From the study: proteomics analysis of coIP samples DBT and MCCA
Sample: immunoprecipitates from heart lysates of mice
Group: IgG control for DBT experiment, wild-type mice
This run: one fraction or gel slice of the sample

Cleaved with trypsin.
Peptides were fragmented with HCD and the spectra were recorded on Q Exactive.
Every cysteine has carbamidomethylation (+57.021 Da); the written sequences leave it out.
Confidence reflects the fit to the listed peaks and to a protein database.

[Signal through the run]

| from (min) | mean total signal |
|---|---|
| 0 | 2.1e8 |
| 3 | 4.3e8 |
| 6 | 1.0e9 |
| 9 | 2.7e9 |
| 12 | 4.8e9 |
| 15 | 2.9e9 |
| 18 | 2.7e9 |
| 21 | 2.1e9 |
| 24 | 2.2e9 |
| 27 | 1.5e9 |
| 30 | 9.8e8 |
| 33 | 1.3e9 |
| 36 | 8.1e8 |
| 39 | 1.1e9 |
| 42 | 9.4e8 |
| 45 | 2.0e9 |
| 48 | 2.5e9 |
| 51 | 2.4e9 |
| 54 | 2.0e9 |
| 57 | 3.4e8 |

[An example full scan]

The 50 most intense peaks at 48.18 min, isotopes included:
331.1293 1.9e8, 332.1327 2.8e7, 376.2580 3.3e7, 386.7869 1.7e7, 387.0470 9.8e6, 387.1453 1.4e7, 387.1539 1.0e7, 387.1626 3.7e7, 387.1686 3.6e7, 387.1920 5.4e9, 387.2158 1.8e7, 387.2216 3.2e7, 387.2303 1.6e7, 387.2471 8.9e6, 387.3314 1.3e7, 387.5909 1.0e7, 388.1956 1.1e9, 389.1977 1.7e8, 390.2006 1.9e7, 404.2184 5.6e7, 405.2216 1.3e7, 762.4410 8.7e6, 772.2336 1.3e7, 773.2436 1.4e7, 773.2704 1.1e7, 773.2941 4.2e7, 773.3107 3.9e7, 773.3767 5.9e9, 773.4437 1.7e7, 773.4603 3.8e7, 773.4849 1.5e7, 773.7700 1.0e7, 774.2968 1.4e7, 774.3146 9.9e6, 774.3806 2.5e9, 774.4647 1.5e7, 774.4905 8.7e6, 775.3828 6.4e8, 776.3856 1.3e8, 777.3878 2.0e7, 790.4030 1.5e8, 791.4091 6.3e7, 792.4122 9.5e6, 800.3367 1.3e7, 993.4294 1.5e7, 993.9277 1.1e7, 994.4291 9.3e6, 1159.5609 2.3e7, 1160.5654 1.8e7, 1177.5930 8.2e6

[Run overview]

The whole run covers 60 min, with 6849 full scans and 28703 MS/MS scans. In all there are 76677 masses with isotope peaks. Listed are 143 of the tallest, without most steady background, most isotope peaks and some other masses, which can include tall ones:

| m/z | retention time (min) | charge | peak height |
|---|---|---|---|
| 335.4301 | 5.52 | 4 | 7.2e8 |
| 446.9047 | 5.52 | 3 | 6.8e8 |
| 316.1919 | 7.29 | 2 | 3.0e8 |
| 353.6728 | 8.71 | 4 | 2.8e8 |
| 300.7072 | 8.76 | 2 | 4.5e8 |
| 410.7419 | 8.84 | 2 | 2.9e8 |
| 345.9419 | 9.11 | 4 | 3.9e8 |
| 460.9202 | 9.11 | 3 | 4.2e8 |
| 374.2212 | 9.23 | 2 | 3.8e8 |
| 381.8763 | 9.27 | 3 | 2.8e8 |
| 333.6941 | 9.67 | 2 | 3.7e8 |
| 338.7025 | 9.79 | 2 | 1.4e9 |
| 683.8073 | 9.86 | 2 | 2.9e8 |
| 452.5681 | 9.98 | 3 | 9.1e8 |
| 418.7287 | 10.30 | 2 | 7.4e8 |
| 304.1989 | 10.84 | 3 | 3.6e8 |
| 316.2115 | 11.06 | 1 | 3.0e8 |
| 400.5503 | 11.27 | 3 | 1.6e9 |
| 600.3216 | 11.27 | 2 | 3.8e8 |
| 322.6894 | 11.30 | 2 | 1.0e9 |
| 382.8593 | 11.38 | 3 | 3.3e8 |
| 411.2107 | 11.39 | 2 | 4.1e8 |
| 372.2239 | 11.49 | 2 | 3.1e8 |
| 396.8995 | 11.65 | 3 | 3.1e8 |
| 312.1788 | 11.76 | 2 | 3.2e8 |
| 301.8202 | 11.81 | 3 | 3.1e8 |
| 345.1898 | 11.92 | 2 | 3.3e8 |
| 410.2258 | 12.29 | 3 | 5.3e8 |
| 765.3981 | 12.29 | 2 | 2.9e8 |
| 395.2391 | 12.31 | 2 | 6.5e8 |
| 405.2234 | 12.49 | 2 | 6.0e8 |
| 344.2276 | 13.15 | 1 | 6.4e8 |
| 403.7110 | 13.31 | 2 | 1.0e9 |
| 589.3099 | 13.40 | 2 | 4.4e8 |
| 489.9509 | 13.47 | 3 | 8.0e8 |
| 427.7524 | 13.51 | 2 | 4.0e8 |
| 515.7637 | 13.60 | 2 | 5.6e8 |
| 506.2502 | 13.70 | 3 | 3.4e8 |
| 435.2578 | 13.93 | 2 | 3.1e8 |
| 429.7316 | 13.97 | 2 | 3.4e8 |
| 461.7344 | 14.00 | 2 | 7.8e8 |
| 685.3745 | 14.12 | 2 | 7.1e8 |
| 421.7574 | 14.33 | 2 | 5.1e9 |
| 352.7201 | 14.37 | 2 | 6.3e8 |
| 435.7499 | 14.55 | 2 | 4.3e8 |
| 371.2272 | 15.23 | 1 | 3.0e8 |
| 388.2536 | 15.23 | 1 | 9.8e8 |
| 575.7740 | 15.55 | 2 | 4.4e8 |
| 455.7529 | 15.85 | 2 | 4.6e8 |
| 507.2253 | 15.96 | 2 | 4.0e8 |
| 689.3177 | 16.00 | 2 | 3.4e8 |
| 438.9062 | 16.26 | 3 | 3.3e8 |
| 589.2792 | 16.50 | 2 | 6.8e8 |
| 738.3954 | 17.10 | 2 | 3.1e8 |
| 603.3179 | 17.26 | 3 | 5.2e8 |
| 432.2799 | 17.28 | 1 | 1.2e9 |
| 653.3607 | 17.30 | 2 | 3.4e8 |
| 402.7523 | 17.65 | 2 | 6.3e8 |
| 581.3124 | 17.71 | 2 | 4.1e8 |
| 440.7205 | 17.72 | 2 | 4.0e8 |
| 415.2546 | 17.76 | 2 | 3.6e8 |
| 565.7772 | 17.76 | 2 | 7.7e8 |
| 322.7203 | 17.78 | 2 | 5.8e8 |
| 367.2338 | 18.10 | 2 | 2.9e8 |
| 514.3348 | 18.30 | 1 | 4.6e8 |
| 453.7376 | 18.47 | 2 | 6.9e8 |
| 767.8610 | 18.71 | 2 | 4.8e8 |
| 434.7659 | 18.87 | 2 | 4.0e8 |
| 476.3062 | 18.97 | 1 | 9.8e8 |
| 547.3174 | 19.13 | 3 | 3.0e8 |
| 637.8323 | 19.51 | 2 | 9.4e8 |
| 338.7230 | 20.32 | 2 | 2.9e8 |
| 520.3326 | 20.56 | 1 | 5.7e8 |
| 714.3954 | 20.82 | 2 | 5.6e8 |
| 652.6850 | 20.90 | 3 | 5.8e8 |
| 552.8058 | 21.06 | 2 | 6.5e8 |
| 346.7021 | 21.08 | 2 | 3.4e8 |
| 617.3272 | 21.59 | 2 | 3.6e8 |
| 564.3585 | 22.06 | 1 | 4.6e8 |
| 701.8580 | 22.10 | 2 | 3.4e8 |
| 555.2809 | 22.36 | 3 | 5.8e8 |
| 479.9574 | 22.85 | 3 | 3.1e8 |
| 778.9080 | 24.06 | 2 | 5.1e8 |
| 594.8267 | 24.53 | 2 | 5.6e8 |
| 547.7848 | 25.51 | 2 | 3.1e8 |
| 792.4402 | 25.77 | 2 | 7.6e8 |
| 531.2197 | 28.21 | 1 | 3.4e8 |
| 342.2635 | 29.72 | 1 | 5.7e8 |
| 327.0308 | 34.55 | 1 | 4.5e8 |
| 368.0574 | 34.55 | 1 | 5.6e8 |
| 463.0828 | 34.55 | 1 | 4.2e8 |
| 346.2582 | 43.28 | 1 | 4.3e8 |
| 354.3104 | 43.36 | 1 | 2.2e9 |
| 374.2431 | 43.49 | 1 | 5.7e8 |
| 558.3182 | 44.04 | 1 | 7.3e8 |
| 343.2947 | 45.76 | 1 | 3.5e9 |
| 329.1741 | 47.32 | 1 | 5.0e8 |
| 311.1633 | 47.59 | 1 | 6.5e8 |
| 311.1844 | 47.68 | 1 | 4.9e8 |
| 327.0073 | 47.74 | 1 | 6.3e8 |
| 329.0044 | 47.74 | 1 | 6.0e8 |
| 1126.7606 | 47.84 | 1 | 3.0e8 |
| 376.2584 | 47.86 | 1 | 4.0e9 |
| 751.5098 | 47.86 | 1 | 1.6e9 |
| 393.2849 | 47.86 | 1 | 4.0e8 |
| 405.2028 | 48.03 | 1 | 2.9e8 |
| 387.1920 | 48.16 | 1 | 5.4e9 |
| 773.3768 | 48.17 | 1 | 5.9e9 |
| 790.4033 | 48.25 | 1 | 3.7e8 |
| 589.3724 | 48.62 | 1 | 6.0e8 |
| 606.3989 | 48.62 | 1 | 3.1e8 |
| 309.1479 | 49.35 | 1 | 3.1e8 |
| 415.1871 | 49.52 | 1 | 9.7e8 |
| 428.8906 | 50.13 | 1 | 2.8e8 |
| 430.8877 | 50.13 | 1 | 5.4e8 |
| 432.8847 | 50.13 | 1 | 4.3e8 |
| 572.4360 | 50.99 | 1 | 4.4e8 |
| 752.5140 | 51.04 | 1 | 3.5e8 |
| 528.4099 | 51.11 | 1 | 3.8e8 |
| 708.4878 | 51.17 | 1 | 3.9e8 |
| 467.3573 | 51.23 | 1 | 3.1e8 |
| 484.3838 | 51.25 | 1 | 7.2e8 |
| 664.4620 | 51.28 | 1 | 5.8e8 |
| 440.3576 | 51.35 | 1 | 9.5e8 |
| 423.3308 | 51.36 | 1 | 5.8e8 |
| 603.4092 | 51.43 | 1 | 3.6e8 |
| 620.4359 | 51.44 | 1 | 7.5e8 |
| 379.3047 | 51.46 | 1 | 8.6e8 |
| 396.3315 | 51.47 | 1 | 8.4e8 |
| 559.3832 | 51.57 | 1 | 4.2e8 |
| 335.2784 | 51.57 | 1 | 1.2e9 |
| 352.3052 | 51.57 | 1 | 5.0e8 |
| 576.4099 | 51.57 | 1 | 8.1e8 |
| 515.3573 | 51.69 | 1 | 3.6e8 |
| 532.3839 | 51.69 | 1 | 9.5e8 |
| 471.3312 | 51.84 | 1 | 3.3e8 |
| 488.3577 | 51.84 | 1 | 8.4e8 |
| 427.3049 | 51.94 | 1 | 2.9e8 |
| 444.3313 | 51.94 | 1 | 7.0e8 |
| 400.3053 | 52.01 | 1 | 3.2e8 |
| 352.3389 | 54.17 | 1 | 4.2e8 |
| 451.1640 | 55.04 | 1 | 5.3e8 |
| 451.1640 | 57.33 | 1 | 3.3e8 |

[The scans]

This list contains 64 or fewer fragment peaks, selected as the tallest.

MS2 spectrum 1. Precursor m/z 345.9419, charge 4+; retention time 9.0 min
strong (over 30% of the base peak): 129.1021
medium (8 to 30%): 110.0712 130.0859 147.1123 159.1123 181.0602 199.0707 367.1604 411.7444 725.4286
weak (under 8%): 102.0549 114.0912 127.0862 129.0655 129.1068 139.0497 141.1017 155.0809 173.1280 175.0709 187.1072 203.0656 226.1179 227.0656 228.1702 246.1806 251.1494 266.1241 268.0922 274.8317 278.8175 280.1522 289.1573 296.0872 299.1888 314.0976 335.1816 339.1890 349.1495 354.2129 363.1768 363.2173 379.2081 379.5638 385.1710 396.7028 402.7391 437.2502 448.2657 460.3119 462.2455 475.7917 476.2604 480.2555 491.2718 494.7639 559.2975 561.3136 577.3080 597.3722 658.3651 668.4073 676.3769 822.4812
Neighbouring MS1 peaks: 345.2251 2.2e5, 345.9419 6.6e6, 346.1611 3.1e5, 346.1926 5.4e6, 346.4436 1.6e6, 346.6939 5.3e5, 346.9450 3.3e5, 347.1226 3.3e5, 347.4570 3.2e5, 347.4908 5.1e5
Proposed peptides: {"EDSVKPGAHLTVK": 0.99}
Source protein: Heterogeneous nuclear ribonucleoprotein A3 (Hnrnpa3, Q8BG05)
Annotation: y(1) = 147.1123, y(2) = 246.1806, y(4) = 460.3119, y(5) = 597.3722, y(5)^2 = 299.1888, y(6) = 668.4073, y(7) = 725.4286, y(7)^2 = 363.2173, y(8) = 822.4812, y(8)^2 = 411.7444, y(8)^3 = 274.8317, y(9)^2 = 475.7917, y(11)^3 = 379.5638, y(1)-18 = 129.1021, y(1)-17 = 130.0859, y(2)-18 = 228.1702, y(7)-18^2 = 354.2129, y(8)-18^2 = 402.7391, b(2)-18 = 227.0656, b(3)-18 = 314.0976, a(1) = 102.0549, internal-PGA = 226.1179, internal-GAH = 266.1241, internal-PGAH = 363.1768, internal-GAHL = 379.2081, internal-PGAHL = 476.2604, internal-PGAHLT = 577.3080, imm H = 110.0712

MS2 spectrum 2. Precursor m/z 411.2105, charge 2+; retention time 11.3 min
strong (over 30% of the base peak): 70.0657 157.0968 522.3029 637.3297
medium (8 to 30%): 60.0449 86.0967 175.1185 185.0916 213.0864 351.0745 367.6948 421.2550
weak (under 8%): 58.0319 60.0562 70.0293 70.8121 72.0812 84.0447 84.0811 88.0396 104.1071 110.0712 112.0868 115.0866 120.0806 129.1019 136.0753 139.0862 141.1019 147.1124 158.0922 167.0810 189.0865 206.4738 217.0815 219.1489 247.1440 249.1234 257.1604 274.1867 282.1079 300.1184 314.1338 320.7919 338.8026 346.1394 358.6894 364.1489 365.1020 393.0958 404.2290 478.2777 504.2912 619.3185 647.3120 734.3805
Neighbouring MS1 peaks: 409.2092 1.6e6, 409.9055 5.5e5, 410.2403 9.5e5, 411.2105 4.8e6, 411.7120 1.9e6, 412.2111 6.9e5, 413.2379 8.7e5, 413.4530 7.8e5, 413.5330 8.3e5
Proposed peptides: {"SPDTFVR": 0.99}
Source protein: Electron transfer flavoprotein subunit alpha, mitochondrial (Etfa, Q99LC5)
Annotation: y(1) = 175.1185, y(2) = 274.1867, y(3) = 421.2550, y(4) = 522.3029, y(5) = 637.3297, y(6) = 734.3805, y(6)^2 = 367.6948, b(2) = 185.0916, b(3) = 300.1184, y(1)-17 = 158.0922, y(2)-17 = 257.1604, y(3)-17 = 404.2290, y(4)-18 = 504.2912, y(5)-18 = 619.3185, y(6)-18^2 = 358.6894, b(2)-18 = 167.0810, b(3)-18 = 282.1079, a(1) = 60.0449, a(2) = 157.0968, internal-DT-28 = 189.0865, internal-PD = 213.0864, internal-DT = 217.0815, internal-FV-28 = 219.1489, internal-FV = 247.1440, internal-TF = 249.1234, internal-PDT = 314.1338, internal-DTF-18 = 346.1394, internal-DTF = 364.1489, imm P = 70.0657, imm V = 72.0812, imm D = 88.0396, imm R-17 = 112.0868, imm F = 120.0806

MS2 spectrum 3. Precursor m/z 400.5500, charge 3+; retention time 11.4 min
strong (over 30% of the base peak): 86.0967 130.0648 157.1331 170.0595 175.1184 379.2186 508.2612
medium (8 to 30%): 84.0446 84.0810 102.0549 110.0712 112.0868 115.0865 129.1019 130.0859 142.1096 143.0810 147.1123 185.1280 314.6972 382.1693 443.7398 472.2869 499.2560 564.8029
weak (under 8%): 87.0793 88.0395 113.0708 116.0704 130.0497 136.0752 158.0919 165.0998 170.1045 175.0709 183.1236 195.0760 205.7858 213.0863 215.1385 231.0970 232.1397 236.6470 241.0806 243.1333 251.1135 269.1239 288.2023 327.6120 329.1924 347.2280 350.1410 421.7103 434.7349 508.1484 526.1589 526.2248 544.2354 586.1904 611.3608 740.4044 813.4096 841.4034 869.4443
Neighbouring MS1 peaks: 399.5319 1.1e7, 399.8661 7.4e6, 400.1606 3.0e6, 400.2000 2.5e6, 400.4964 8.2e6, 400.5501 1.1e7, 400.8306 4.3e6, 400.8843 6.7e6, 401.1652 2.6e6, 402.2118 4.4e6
Proposed peptides: {"ALEEERPSLR": 0.99}
Source protein: Ribonuclease inhibitor (Rnh1, Q91VI7)
Annotation: y(1) = 175.1184, y(2) = 288.2023, y(4) = 472.2869, y(4)^2 = 236.6470, y(5)^2 = 314.6972, y(6)^2 = 379.2186, y(7)^2 = 443.7398, y(8)^2 = 508.2612, y(9)^2 = 564.8029, b(2) = 185.1280, y(1)-17 = 158.0919, y(5)-17 = 611.3608, y(6)-17 = 740.4044, y(7)-17 = 869.4443, y(7)-18^2 = 434.7349, y(8)-18^2 = 499.2560, a(2) = 157.1331, internal-LE-28 = 215.1385, internal-LE = 243.1333, internal-EEER = 544.2354, imm E-18 = 84.0446, imm L/I = 86.0967, imm E = 102.0549, imm R-17 = 112.0868

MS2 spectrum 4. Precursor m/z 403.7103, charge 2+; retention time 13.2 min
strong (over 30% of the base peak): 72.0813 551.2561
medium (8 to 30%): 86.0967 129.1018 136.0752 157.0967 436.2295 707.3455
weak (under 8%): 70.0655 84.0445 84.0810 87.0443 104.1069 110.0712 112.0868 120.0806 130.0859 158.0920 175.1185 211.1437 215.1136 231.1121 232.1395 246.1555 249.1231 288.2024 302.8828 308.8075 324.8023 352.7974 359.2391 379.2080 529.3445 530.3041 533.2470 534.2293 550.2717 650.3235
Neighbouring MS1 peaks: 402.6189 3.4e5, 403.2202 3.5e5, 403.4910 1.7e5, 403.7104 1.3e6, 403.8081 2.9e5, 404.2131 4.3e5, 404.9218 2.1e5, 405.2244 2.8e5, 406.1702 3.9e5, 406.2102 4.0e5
Proposed peptides: {"VGVN[Deamidated]GFGR": 0.99}
Source protein: Glyceraldehyde-3-phosphate dehydrogenase (Gapdh, P16858)
Annotation: y(1) = 175.1185, y(2) = 232.1395, y(3) = 379.2080, y(4) = 436.2295, y(5) = 551.2561, y(6) = 650.3235, y(7) = 707.3455, b(2) = 157.0967, y(1)-17 = 158.0920, y(2)-17 = 215.1136, y(5)-17 = 534.2293, a(2) = 129.1018, imm V = 72.0813, imm R-17 = 112.0868, imm F = 120.0806

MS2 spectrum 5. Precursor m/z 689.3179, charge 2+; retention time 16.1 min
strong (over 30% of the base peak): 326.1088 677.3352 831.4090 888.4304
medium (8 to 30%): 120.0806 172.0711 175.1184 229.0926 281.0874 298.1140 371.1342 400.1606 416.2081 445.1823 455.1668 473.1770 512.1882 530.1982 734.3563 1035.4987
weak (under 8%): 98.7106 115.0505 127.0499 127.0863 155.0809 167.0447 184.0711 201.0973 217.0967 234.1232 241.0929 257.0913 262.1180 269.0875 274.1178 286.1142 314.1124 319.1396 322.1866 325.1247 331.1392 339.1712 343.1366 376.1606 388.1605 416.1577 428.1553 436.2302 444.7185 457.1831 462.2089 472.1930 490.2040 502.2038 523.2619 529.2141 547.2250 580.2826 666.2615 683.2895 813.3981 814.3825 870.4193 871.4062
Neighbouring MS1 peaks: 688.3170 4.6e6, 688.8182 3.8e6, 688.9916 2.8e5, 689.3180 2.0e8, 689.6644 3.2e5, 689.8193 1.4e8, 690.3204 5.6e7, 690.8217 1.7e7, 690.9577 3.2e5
Proposed peptides: {"GGGGNFGPGPGSNFR": 0.99}
Source protein: Heterogeneous nuclear ribonucleoproteins A2/B1 (Hnrnpa2b1, O88569)
Annotation: y(1) = 175.1184, y(2) = 322.1866, y(3) = 436.2302, y(4) = 523.2619, y(5) = 580.2826, y(6) = 677.3352, y(7) = 734.3563, y(8) = 831.4090, y(8)^2 = 416.2081, y(9) = 888.4304, y(9)^2 = 444.7185, y(10) = 1035.4987, b(2) = 115.0505, b(3) = 172.0711, b(4) = 229.0926, b(5) = 343.1366, b(6) = 490.2040, b(7) = 547.2250, y(8)-18 = 813.3981, y(8)-17 = 814.3825, y(9)-18 = 870.4193, y(9)-17 = 871.4062, b(5)-18 = 325.1247, b(5)-17 = 326.1088, b(6)-18 = 472.1930, b(6)-17 = 473.1770, b(7)-18 = 529.2141, b(7)-17 = 530.1982, b(9)-18 = 683.2895, a(4) = 201.0973, a(6) = 462.2089, internal-GP-28 = 127.0863, internal-GP = 155.0809, internal-NF-28 = 234.1232, internal-NF = 262.1180, internal-GGGN = 286.1142, internal-GNF = 319.1396, internal-GGNF = 376.1606, imm F = 120.0806

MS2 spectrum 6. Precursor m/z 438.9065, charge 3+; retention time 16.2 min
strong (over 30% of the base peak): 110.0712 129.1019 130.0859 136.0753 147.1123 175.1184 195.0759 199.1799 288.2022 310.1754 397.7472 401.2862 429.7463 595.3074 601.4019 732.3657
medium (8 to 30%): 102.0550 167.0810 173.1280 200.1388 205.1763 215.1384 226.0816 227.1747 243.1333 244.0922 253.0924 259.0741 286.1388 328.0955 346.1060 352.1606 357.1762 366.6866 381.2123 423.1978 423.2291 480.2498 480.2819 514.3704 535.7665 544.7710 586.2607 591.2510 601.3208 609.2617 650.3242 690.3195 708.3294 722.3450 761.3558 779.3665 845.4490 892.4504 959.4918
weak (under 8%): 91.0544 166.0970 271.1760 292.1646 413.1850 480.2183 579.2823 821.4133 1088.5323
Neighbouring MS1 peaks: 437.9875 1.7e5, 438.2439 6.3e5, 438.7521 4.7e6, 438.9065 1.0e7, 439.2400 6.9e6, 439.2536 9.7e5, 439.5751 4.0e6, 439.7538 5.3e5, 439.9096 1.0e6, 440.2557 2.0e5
Proposed peptides: {"IIENLHDVAYK": 0.99}
Source protein: Cytochrome b-c1 complex subunit 2, mitochondrial (Uqcrc2, Q9DB77)
Annotation: y(1) = 147.1123, y(2) = 310.1754, y(3) = 381.2123, y(4) = 480.2819, y(5) = 595.3074, y(6) = 732.3657, y(6)^2 = 366.6866, y(7) = 845.4490, y(7)^2 = 423.2291, y(8) = 959.4918, y(8)^2 = 480.2498, y(9) = 1088.5323, y(9)^2 = 544.7710, b(2) = 227.1747, y(1)-18 = 129.1019, y(1)-17 = 130.0859, y(2)-18 = 292.1646, y(9)-18^2 = 535.7665, a(2) = 199.1799, internal-IE-28 = 215.1384, internal-EN-18 = 226.0816, internal-IE = 243.1333, internal-EN = 244.0922, internal-HD = 253.0924, internal-DVA = 286.1388, internal-HDV = 352.1606, internal-IEN = 357.1762, internal-HDVA = 423.1978, internal-NLHD = 480.2183, imm E = 102.0550, imm H = 110.0712, imm Y = 136.0753

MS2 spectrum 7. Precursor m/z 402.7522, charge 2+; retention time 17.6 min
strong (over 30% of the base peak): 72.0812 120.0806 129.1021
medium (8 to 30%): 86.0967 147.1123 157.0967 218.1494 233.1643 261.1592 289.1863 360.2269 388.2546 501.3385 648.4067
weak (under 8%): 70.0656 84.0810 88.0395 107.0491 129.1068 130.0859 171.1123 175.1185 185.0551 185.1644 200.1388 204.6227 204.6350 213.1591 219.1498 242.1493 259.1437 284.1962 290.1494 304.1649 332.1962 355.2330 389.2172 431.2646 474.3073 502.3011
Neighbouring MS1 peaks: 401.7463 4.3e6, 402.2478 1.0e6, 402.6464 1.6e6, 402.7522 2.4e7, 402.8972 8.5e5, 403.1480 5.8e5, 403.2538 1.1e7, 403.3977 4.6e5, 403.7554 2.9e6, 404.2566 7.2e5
Proposed peptides: {"GVFIVAAK": 0.99}
Source protein: 3-ketoacyl-CoA thiolase, mitochondrial (Acaa2, Q8BWT1)
Annotation: y(1) = 147.1123, y(2) = 218.1494, y(3) = 289.1863, y(4) = 388.2546, y(5) = 501.3385, y(6) = 648.4067, b(2) = 157.0967, b(3) = 304.1649, y(1)-17 = 130.0859, y(2)-18 = 200.1388, a(2) = 129.1021, internal-VA = 171.1123, internal-IV-28 = 185.1644, internal-IV = 213.1591, internal-FI-28 = 233.1643, internal-VAA = 242.1493, internal-FI = 261.1592, internal-IVA = 284.1962, internal-IVAA = 355.2330, internal-VFI = 360.2269, internal-FIVA = 431.2646, imm V = 72.0812, imm K-17 = 84.0810, imm L/I = 86.0967, imm F = 120.0806

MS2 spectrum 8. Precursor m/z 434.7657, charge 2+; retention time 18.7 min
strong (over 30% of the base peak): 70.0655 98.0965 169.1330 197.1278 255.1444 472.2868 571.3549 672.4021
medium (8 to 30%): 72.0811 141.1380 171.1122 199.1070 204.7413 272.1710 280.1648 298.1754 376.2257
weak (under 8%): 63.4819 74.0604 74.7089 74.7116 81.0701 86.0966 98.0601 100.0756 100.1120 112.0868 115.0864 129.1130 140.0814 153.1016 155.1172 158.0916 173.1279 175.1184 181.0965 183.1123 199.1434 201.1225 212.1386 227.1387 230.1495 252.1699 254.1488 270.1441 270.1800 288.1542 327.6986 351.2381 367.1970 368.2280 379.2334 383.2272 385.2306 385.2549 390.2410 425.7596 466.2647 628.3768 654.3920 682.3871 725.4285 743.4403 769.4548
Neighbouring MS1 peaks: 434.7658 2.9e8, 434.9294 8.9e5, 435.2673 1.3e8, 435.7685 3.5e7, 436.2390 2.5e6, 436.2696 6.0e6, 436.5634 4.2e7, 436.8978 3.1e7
Proposed peptides: {"[Delta:H(2)C(2)]-VATVSLPR": 0.85}
Source protein: Trypsin (P00761, Sus scrofa), a common contaminant
Annotation: y(1) = 175.1184, y(2) = 272.1710, y(3) = 385.2549, y(4) = 472.2868, y(5) = 571.3549, y(6) = 672.4021, y(7) = 743.4403, b(2) = 197.1278, b(3) = 298.1754, y(1)-17 = 158.0916, y(2)-17 = 255.1444, y(3)-17 = 368.2280, y(6)-18 = 654.3920, y(6)-18^2 = 327.6986, y(7)-18 = 725.4285, b(3)-18 = 280.1648, b(4)-18 = 379.2334, b(5)-18 = 466.2647, a(1) = 98.0965, a(2) = 169.1330, a(3) = 270.1800, precursor-18^2 = 425.7596, internal-TV-28 = 173.1279, internal-TV-18 = 183.1123, internal-TV = 201.1225, internal-TVS-18 = 270.1441, internal-TVS = 288.1542, imm P = 70.0655, imm V = 72.0811, imm T = 74.0604, imm L/I = 86.0966, imm R-17 = 112.0868, imm R = 129.1130

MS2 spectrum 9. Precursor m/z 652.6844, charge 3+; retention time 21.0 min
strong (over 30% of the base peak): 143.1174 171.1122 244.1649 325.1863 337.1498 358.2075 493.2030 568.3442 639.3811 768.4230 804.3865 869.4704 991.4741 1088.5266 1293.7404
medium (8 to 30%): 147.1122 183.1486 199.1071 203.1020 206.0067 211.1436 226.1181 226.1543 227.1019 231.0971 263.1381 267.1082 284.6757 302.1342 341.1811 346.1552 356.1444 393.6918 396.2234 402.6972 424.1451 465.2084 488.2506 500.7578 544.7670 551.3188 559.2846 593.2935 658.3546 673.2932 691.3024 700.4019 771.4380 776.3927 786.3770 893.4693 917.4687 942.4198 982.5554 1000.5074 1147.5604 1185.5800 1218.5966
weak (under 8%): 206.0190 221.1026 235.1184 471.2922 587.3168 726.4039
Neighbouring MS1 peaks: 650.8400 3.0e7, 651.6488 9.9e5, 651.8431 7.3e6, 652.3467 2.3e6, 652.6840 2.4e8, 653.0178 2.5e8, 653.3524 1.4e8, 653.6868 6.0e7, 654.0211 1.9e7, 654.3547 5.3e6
Proposed peptides: {"VAPEEHPTLLTEAPLNPK": 0.99}
Source protein: Actin, aortic smooth muscle (Acta2, P62737) (or a close relative)
Annotation: y(1) = 147.1122, y(2) = 244.1649, y(3) = 358.2075, y(4) = 471.2922, y(5) = 568.3442, y(5)^2 = 284.6757, y(6) = 639.3811, y(7) = 768.4230, y(8) = 869.4704, y(9) = 982.5554, y(12) = 1293.7404, y(16)^2 = 893.4693, b(2) = 171.1122, y(2)-18 = 226.1543, y(3)-17 = 341.1811, y(5)-17 = 551.3188, a(2) = 143.1174, internal-TEA = 302.1342, internal-PLN = 325.1863, internal-PEE = 356.1444, internal-EHPT = 465.2084, internal-PEEH = 493.2030, internal-PEEHPT = 691.3024
Further peaks fit a co-eluting peptide: APQVYVLPPPEEEMTKK/3 at m/z 652.68, with b(4) = 396.2234, b(5) = 559.2846, b(6) = 658.3546, b(7) = 771.4380, y(8) = 991.4741, y(9) = 1088.5266, y(10) = 1185.5800

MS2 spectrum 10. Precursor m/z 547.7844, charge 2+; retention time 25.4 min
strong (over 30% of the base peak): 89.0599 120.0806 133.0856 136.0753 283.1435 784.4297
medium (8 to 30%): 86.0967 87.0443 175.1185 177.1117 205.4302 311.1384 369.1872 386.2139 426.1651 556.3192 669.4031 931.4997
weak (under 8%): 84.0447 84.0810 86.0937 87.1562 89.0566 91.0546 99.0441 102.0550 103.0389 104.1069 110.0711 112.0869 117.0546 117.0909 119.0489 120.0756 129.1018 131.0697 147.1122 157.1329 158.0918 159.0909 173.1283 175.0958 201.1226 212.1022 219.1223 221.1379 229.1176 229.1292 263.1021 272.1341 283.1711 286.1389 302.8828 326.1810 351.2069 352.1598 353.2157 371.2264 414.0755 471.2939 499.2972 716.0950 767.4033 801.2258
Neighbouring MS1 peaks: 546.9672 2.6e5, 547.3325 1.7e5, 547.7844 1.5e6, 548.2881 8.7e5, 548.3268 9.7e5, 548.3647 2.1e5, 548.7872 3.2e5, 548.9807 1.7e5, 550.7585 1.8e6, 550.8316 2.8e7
Proposed peptides: {"YFDLGLPNR": 0.99}
Source protein: Isocitrate dehydrogenase [NADP], mitochondrial (Idh2, P54071)
Annotation: y(1) = 175.1185, y(3) = 386.2139, y(4) = 499.2972, y(5) = 556.3192, y(6) = 669.4031, y(7) = 784.4297, y(8) = 931.4997, b(2) = 311.1384, b(3) = 426.1651, y(1)-17 = 158.0918, y(2)-17 = 272.1341, y(3)-17 = 369.1872, y(7)-17 = 767.4033, a(2) = 283.1435, internal-DL-28 = 201.1226, internal-PN = 212.1022, internal-DL = 229.1176, internal-FD = 263.1021, internal-DLG = 286.1389, imm L/I = 86.0967, imm R-17 = 112.0869, imm F = 120.0806, imm Y = 136.0753

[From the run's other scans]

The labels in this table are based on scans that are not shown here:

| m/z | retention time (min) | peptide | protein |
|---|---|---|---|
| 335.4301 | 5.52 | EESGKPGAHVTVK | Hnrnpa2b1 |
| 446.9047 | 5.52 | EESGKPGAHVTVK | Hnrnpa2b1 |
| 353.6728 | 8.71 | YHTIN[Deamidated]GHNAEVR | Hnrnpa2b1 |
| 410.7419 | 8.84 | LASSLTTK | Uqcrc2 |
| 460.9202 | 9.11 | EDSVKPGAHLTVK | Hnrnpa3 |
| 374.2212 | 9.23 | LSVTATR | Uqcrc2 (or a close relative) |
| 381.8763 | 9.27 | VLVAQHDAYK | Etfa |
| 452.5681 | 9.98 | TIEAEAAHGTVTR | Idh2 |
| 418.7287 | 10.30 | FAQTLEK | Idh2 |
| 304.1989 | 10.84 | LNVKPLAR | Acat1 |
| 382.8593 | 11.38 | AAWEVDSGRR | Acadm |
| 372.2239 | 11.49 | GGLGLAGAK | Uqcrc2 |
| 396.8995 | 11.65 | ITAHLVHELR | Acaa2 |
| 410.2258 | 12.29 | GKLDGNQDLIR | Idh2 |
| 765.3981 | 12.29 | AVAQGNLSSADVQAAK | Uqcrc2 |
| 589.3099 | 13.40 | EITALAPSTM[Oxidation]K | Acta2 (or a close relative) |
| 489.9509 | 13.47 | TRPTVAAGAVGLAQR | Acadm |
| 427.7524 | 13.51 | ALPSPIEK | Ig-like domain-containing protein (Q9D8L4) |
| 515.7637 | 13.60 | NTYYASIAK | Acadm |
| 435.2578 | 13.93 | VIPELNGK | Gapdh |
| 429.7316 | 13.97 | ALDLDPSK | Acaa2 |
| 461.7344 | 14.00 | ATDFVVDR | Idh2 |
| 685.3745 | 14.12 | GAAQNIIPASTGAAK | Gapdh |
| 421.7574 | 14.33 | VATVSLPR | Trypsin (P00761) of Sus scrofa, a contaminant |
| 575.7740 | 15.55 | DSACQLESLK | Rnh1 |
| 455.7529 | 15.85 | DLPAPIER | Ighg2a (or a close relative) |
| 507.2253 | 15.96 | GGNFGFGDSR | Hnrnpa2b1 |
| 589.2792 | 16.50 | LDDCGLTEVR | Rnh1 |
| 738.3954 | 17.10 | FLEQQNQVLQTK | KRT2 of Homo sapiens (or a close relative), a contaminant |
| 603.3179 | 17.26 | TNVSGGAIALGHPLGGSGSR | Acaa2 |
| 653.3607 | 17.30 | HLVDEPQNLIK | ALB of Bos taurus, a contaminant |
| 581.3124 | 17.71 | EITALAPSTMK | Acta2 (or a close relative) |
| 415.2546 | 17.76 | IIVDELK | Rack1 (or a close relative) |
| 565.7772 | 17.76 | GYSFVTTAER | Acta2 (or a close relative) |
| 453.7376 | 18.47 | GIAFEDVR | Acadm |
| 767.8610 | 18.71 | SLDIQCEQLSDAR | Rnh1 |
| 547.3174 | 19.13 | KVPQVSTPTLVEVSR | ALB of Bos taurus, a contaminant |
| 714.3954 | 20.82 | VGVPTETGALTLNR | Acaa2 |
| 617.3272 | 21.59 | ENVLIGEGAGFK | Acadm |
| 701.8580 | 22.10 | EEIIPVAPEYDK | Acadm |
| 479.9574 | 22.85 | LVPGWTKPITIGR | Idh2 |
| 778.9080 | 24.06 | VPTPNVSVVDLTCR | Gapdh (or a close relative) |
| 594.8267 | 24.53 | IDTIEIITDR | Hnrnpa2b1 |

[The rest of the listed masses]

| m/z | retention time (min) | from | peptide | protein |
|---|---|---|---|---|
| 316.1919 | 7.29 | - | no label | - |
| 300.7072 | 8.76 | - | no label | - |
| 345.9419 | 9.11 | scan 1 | EDSVKPGAHLTVK | Hnrnpa3 |
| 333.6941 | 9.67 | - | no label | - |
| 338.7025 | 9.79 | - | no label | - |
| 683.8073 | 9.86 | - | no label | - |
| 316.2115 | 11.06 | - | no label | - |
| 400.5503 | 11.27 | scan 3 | ALEEERPSLR | Rnh1 |
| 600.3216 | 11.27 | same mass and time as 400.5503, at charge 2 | ALEEERPSLR | Rnh1 |
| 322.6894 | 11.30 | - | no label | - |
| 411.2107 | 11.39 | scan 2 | SPDTFVR | Etfa |
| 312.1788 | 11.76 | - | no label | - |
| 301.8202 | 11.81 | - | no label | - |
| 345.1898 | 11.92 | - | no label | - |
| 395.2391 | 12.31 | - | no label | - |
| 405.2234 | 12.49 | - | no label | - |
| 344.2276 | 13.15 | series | likely a PEG-type polymer or detergent, in a series 44.026 Da apart in neutral mass | - |
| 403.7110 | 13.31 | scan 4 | VGVN[Deamidated]GFGR | Gapdh |
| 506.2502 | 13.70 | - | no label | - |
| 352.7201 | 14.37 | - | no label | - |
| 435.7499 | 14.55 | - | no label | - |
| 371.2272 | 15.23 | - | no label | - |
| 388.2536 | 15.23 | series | likely a PEG-type polymer or detergent, in a series 44.026 Da apart in neutral mass | - |
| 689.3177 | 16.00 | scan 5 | GGGGNFGPGPGSNFR | Hnrnpa2b1 |
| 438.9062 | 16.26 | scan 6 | IIENLHDVAYK | Uqcrc2 |
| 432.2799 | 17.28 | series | likely a PEG-type polymer or detergent, in a series 44.026 Da apart in neutral mass | - |
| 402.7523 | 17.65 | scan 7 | GVFIVAAK | Acaa2 |
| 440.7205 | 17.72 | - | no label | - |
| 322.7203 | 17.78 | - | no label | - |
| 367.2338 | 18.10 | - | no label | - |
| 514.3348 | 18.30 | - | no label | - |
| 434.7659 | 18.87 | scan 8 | [Delta:H(2)C(2)]-VATVSLPR | Trypsin (P00761) of Sus scrofa, a contaminant |
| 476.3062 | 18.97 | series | likely a PEG-type polymer or detergent, in a series 44.026 Da apart in neutral mass | - |
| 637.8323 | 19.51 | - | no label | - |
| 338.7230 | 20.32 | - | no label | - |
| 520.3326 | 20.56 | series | likely a PEG-type polymer or detergent, in a series 44.026 Da apart in neutral mass | - |
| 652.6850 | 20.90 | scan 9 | VAPEEHPTLLTEAPLNPK | Acta2 (or a close relative) |
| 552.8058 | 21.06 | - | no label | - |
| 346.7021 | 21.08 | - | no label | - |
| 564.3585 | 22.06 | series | likely a PEG-type polymer or detergent, in a series 44.026 Da apart in neutral mass | - |
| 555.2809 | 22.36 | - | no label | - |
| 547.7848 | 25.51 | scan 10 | YFDLGLPNR | Idh2 |
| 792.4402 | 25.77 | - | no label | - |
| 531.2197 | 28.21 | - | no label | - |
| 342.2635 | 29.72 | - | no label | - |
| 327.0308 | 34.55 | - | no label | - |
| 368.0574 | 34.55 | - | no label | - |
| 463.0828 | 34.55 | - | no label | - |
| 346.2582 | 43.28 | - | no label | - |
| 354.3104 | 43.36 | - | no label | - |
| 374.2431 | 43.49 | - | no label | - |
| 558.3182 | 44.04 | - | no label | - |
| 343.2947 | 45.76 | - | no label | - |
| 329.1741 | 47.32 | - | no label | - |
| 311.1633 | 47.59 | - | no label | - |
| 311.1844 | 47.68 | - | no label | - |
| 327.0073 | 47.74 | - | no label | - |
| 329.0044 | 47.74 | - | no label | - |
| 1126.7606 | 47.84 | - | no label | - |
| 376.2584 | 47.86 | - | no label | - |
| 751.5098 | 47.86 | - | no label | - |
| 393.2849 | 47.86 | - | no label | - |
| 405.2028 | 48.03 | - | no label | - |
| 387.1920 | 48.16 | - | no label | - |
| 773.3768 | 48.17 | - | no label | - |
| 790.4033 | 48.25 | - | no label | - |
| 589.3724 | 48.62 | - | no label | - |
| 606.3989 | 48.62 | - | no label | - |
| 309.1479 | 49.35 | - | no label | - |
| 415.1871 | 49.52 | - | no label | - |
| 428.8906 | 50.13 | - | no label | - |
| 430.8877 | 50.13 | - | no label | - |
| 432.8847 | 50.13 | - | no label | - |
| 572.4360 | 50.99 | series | likely a PEG-type polymer or detergent, in a series 44.026 Da apart in neutral mass | - |
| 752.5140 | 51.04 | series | likely a PEG-type polymer or detergent, in a series 44.026 Da apart in neutral mass | - |
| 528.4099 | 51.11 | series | likely a PEG-type polymer or detergent, in a series 44.026 Da apart in neutral mass | - |
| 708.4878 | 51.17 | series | likely a PEG-type polymer or detergent, in a series 44.026 Da apart in neutral mass | - |
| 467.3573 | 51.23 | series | likely a PEG-type polymer or detergent, in a series 44.026 Da apart in neutral mass | - |
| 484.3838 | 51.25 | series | likely a PEG-type polymer or detergent, in a series 44.026 Da apart in neutral mass | - |
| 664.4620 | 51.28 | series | likely a PEG-type polymer or detergent, in a series 44.026 Da apart in neutral mass | - |
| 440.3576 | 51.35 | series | likely a PEG-type polymer or detergent, in a series 44.026 Da apart in neutral mass | - |
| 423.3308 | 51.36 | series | likely a PEG-type polymer or detergent, in a series 44.026 Da apart in neutral mass | - |
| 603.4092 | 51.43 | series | likely a PEG-type polymer or detergent, in a series 44.026 Da apart in neutral mass | - |
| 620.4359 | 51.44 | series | likely a PEG-type polymer or detergent, in a series 44.026 Da apart in neutral mass | - |
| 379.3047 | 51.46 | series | likely a PEG-type polymer or detergent, in a series 44.026 Da apart in neutral mass | - |
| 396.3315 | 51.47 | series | likely a PEG-type polymer or detergent, in a series 44.026 Da apart in neutral mass | - |
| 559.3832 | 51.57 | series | likely a PEG-type polymer or detergent, in a series 44.026 Da apart in neutral mass | - |
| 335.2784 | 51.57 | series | likely a PEG-type polymer or detergent, in a series 44.026 Da apart in neutral mass | - |
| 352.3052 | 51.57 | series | likely a PEG-type polymer or detergent, in a series 44.026 Da apart in neutral mass | - |
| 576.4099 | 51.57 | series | likely a PEG-type polymer or detergent, in a series 44.026 Da apart in neutral mass | - |
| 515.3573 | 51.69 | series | likely a PEG-type polymer or detergent, in a series 44.026 Da apart in neutral mass | - |
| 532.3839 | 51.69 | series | likely a PEG-type polymer or detergent, in a series 44.026 Da apart in neutral mass | - |
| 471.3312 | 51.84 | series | likely a PEG-type polymer or detergent, in a series 44.026 Da apart in neutral mass | - |
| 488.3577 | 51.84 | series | likely a PEG-type polymer or detergent, in a series 44.026 Da apart in neutral mass | - |
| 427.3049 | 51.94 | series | likely a PEG-type polymer or detergent, in a series 44.026 Da apart in neutral mass | - |
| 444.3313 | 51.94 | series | likely a PEG-type polymer or detergent, in a series 44.026 Da apart in neutral mass | - |
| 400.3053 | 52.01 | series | likely a PEG-type polymer or detergent, in a series 44.026 Da apart in neutral mass | - |
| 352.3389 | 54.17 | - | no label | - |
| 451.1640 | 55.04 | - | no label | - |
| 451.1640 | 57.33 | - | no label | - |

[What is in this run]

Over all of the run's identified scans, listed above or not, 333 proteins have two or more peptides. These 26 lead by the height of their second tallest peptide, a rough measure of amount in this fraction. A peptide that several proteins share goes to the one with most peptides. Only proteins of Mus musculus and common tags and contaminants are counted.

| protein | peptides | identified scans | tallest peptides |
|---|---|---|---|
| Isocitrate dehydrogenase [NADP], mitochondrial (Idh2, P54071) | 33 | 200 | 9.1e8 7.8e8 7.4e8 |
| Actin, aortic smooth muscle (Acta2, P62737) (or a close relative) | 24 | 101 | 1.1e9 7.7e8 6.6e8 |
| Glyceraldehyde-3-phosphate dehydrogenase (Gapdh, P16858) | 28 | 148 | 1.0e9 7.6e8 7.1e8 |
| Ribonuclease inhibitor (Rnh1, Q91VI7) | 10 | 54 | 1.6e9 7.2e8 6.8e8 |
| Medium-chain specific acyl-CoA dehydrogenase, mitochondrial (Acadm, P45952) | 28 | 139 | 8.0e8 6.9e8 5.6e8 |
| 3-ketoacyl-CoA thiolase, mitochondrial (Acaa2, Q8BWT1) | 31 | 158 | 6.3e8 5.6e8 5.2e8 |
| Heterogeneous nuclear ribonucleoproteins A2/B1 (Hnrnpa2b1, O88569) | 33 | 157 | 7.2e8 5.6e8 4.0e8 |
| Acetyl-CoA acetyltransferase, mitochondrial (Acat1, Q8QZT1) | 23 | 105 | 4.3e8 3.6e8 1.9e8 |
| Albumin (ALB, P02769, Bos taurus), a common contaminant | 54 | 187 | 5.5e8 3.4e8 3.4e8 |
| Cytochrome b-c1 complex subunit 2, mitochondrial (Uqcrc2, Q9DB77) | 29 | 136 | 3.8e8 3.3e8 3.1e8 |
| Electron transfer flavoprotein subunit alpha, mitochondrial (Etfa, Q99LC5) | 23 | 94 | 4.1e8 2.8e8 1.9e8 |
| Keratin, type II cytoskeletal 1 (KRT1, P04264, Homo sapiens), a common contaminant | 38 | 137 | 2.9e8 2.7e8 2.2e8 |
| Keratin, type I cytoskeletal 10 (KRT10, P13645, Homo sapiens), a common contaminant | 36 | 104 | 5.7e8 2.5e8 2.2e8 |
| Heterogeneous nuclear ribonucleoprotein D0 (Hnrnpd, Q60668) | 20 | 58 | 2.5e8 2.4e8 1.5e8 |
| Keratin, type II cytoskeletal 2 epidermal (KRT2, P35908, Homo sapiens), a common contaminant | 40 | 70 | 3.1e8 2.3e8 1.4e8 |
| Isocitrate dehydrogenase [NAD] subunit, mitochondrial (Idh3b, Q91VA7) | 26 | 81 | 2.3e8 2.2e8 2.2e8 |
| Heterogeneous nuclear ribonucleoprotein A3 (Hnrnpa3, Q8BG05) | 33 | 116 | 4.2e8 1.9e8 1.9e8 |
| Long-chain specific acyl-CoA dehydrogenase, mitochondrial (Acadl, P51174) | 25 | 102 | 2.1e8 1.5e8 1.4e8 |
| Trifunctional enzyme subunit beta, mitochondrial (Hadhb, Q99JY0) | 28 | 70 | 1.4e8 1.4e8 1.0e8 |
| Immunoglobulin heavy constant gamma 2A (Ighg2a, P01865) (or a close relative) | 10 | 66 | 4.6e8 1.3e8 1.2e8 |
| Keratin, type I cytoskeletal 14 (KRT14, P02533, Homo sapiens), a common contaminant | 34 | 76 | 1.3e8 1.2e8 1.0e8 |
| Elongation factor Tu, mitochondrial (Tufm, Q8BFR5) | 27 | 68 | 1.6e8 1.1e8 8.1e7 |
| Heterogeneous nuclear ribonucleoprotein A/B (Hnrnpab, Q99020) | 18 | 41 | 1.5e8 1.0e8 7.2e7 |
| Trypsin (P00761, Sus scrofa), a common contaminant | 5 | 51 | 5.1e9 9.5e7 2.4e7 |
| Heterogeneous nuclear ribonucleoproteins C1/C2 (Hnrnpc, Q9Z204) | 21 | 47 | 1.3e8 9.1e7 6.8e7 |
| Succinate--CoA ligase [ADP-forming] subunit beta, mitochondrial (Sucla2, Q9Z2I9) | 27 | 51 | 8.9e7 8.5e7 8.1e7 |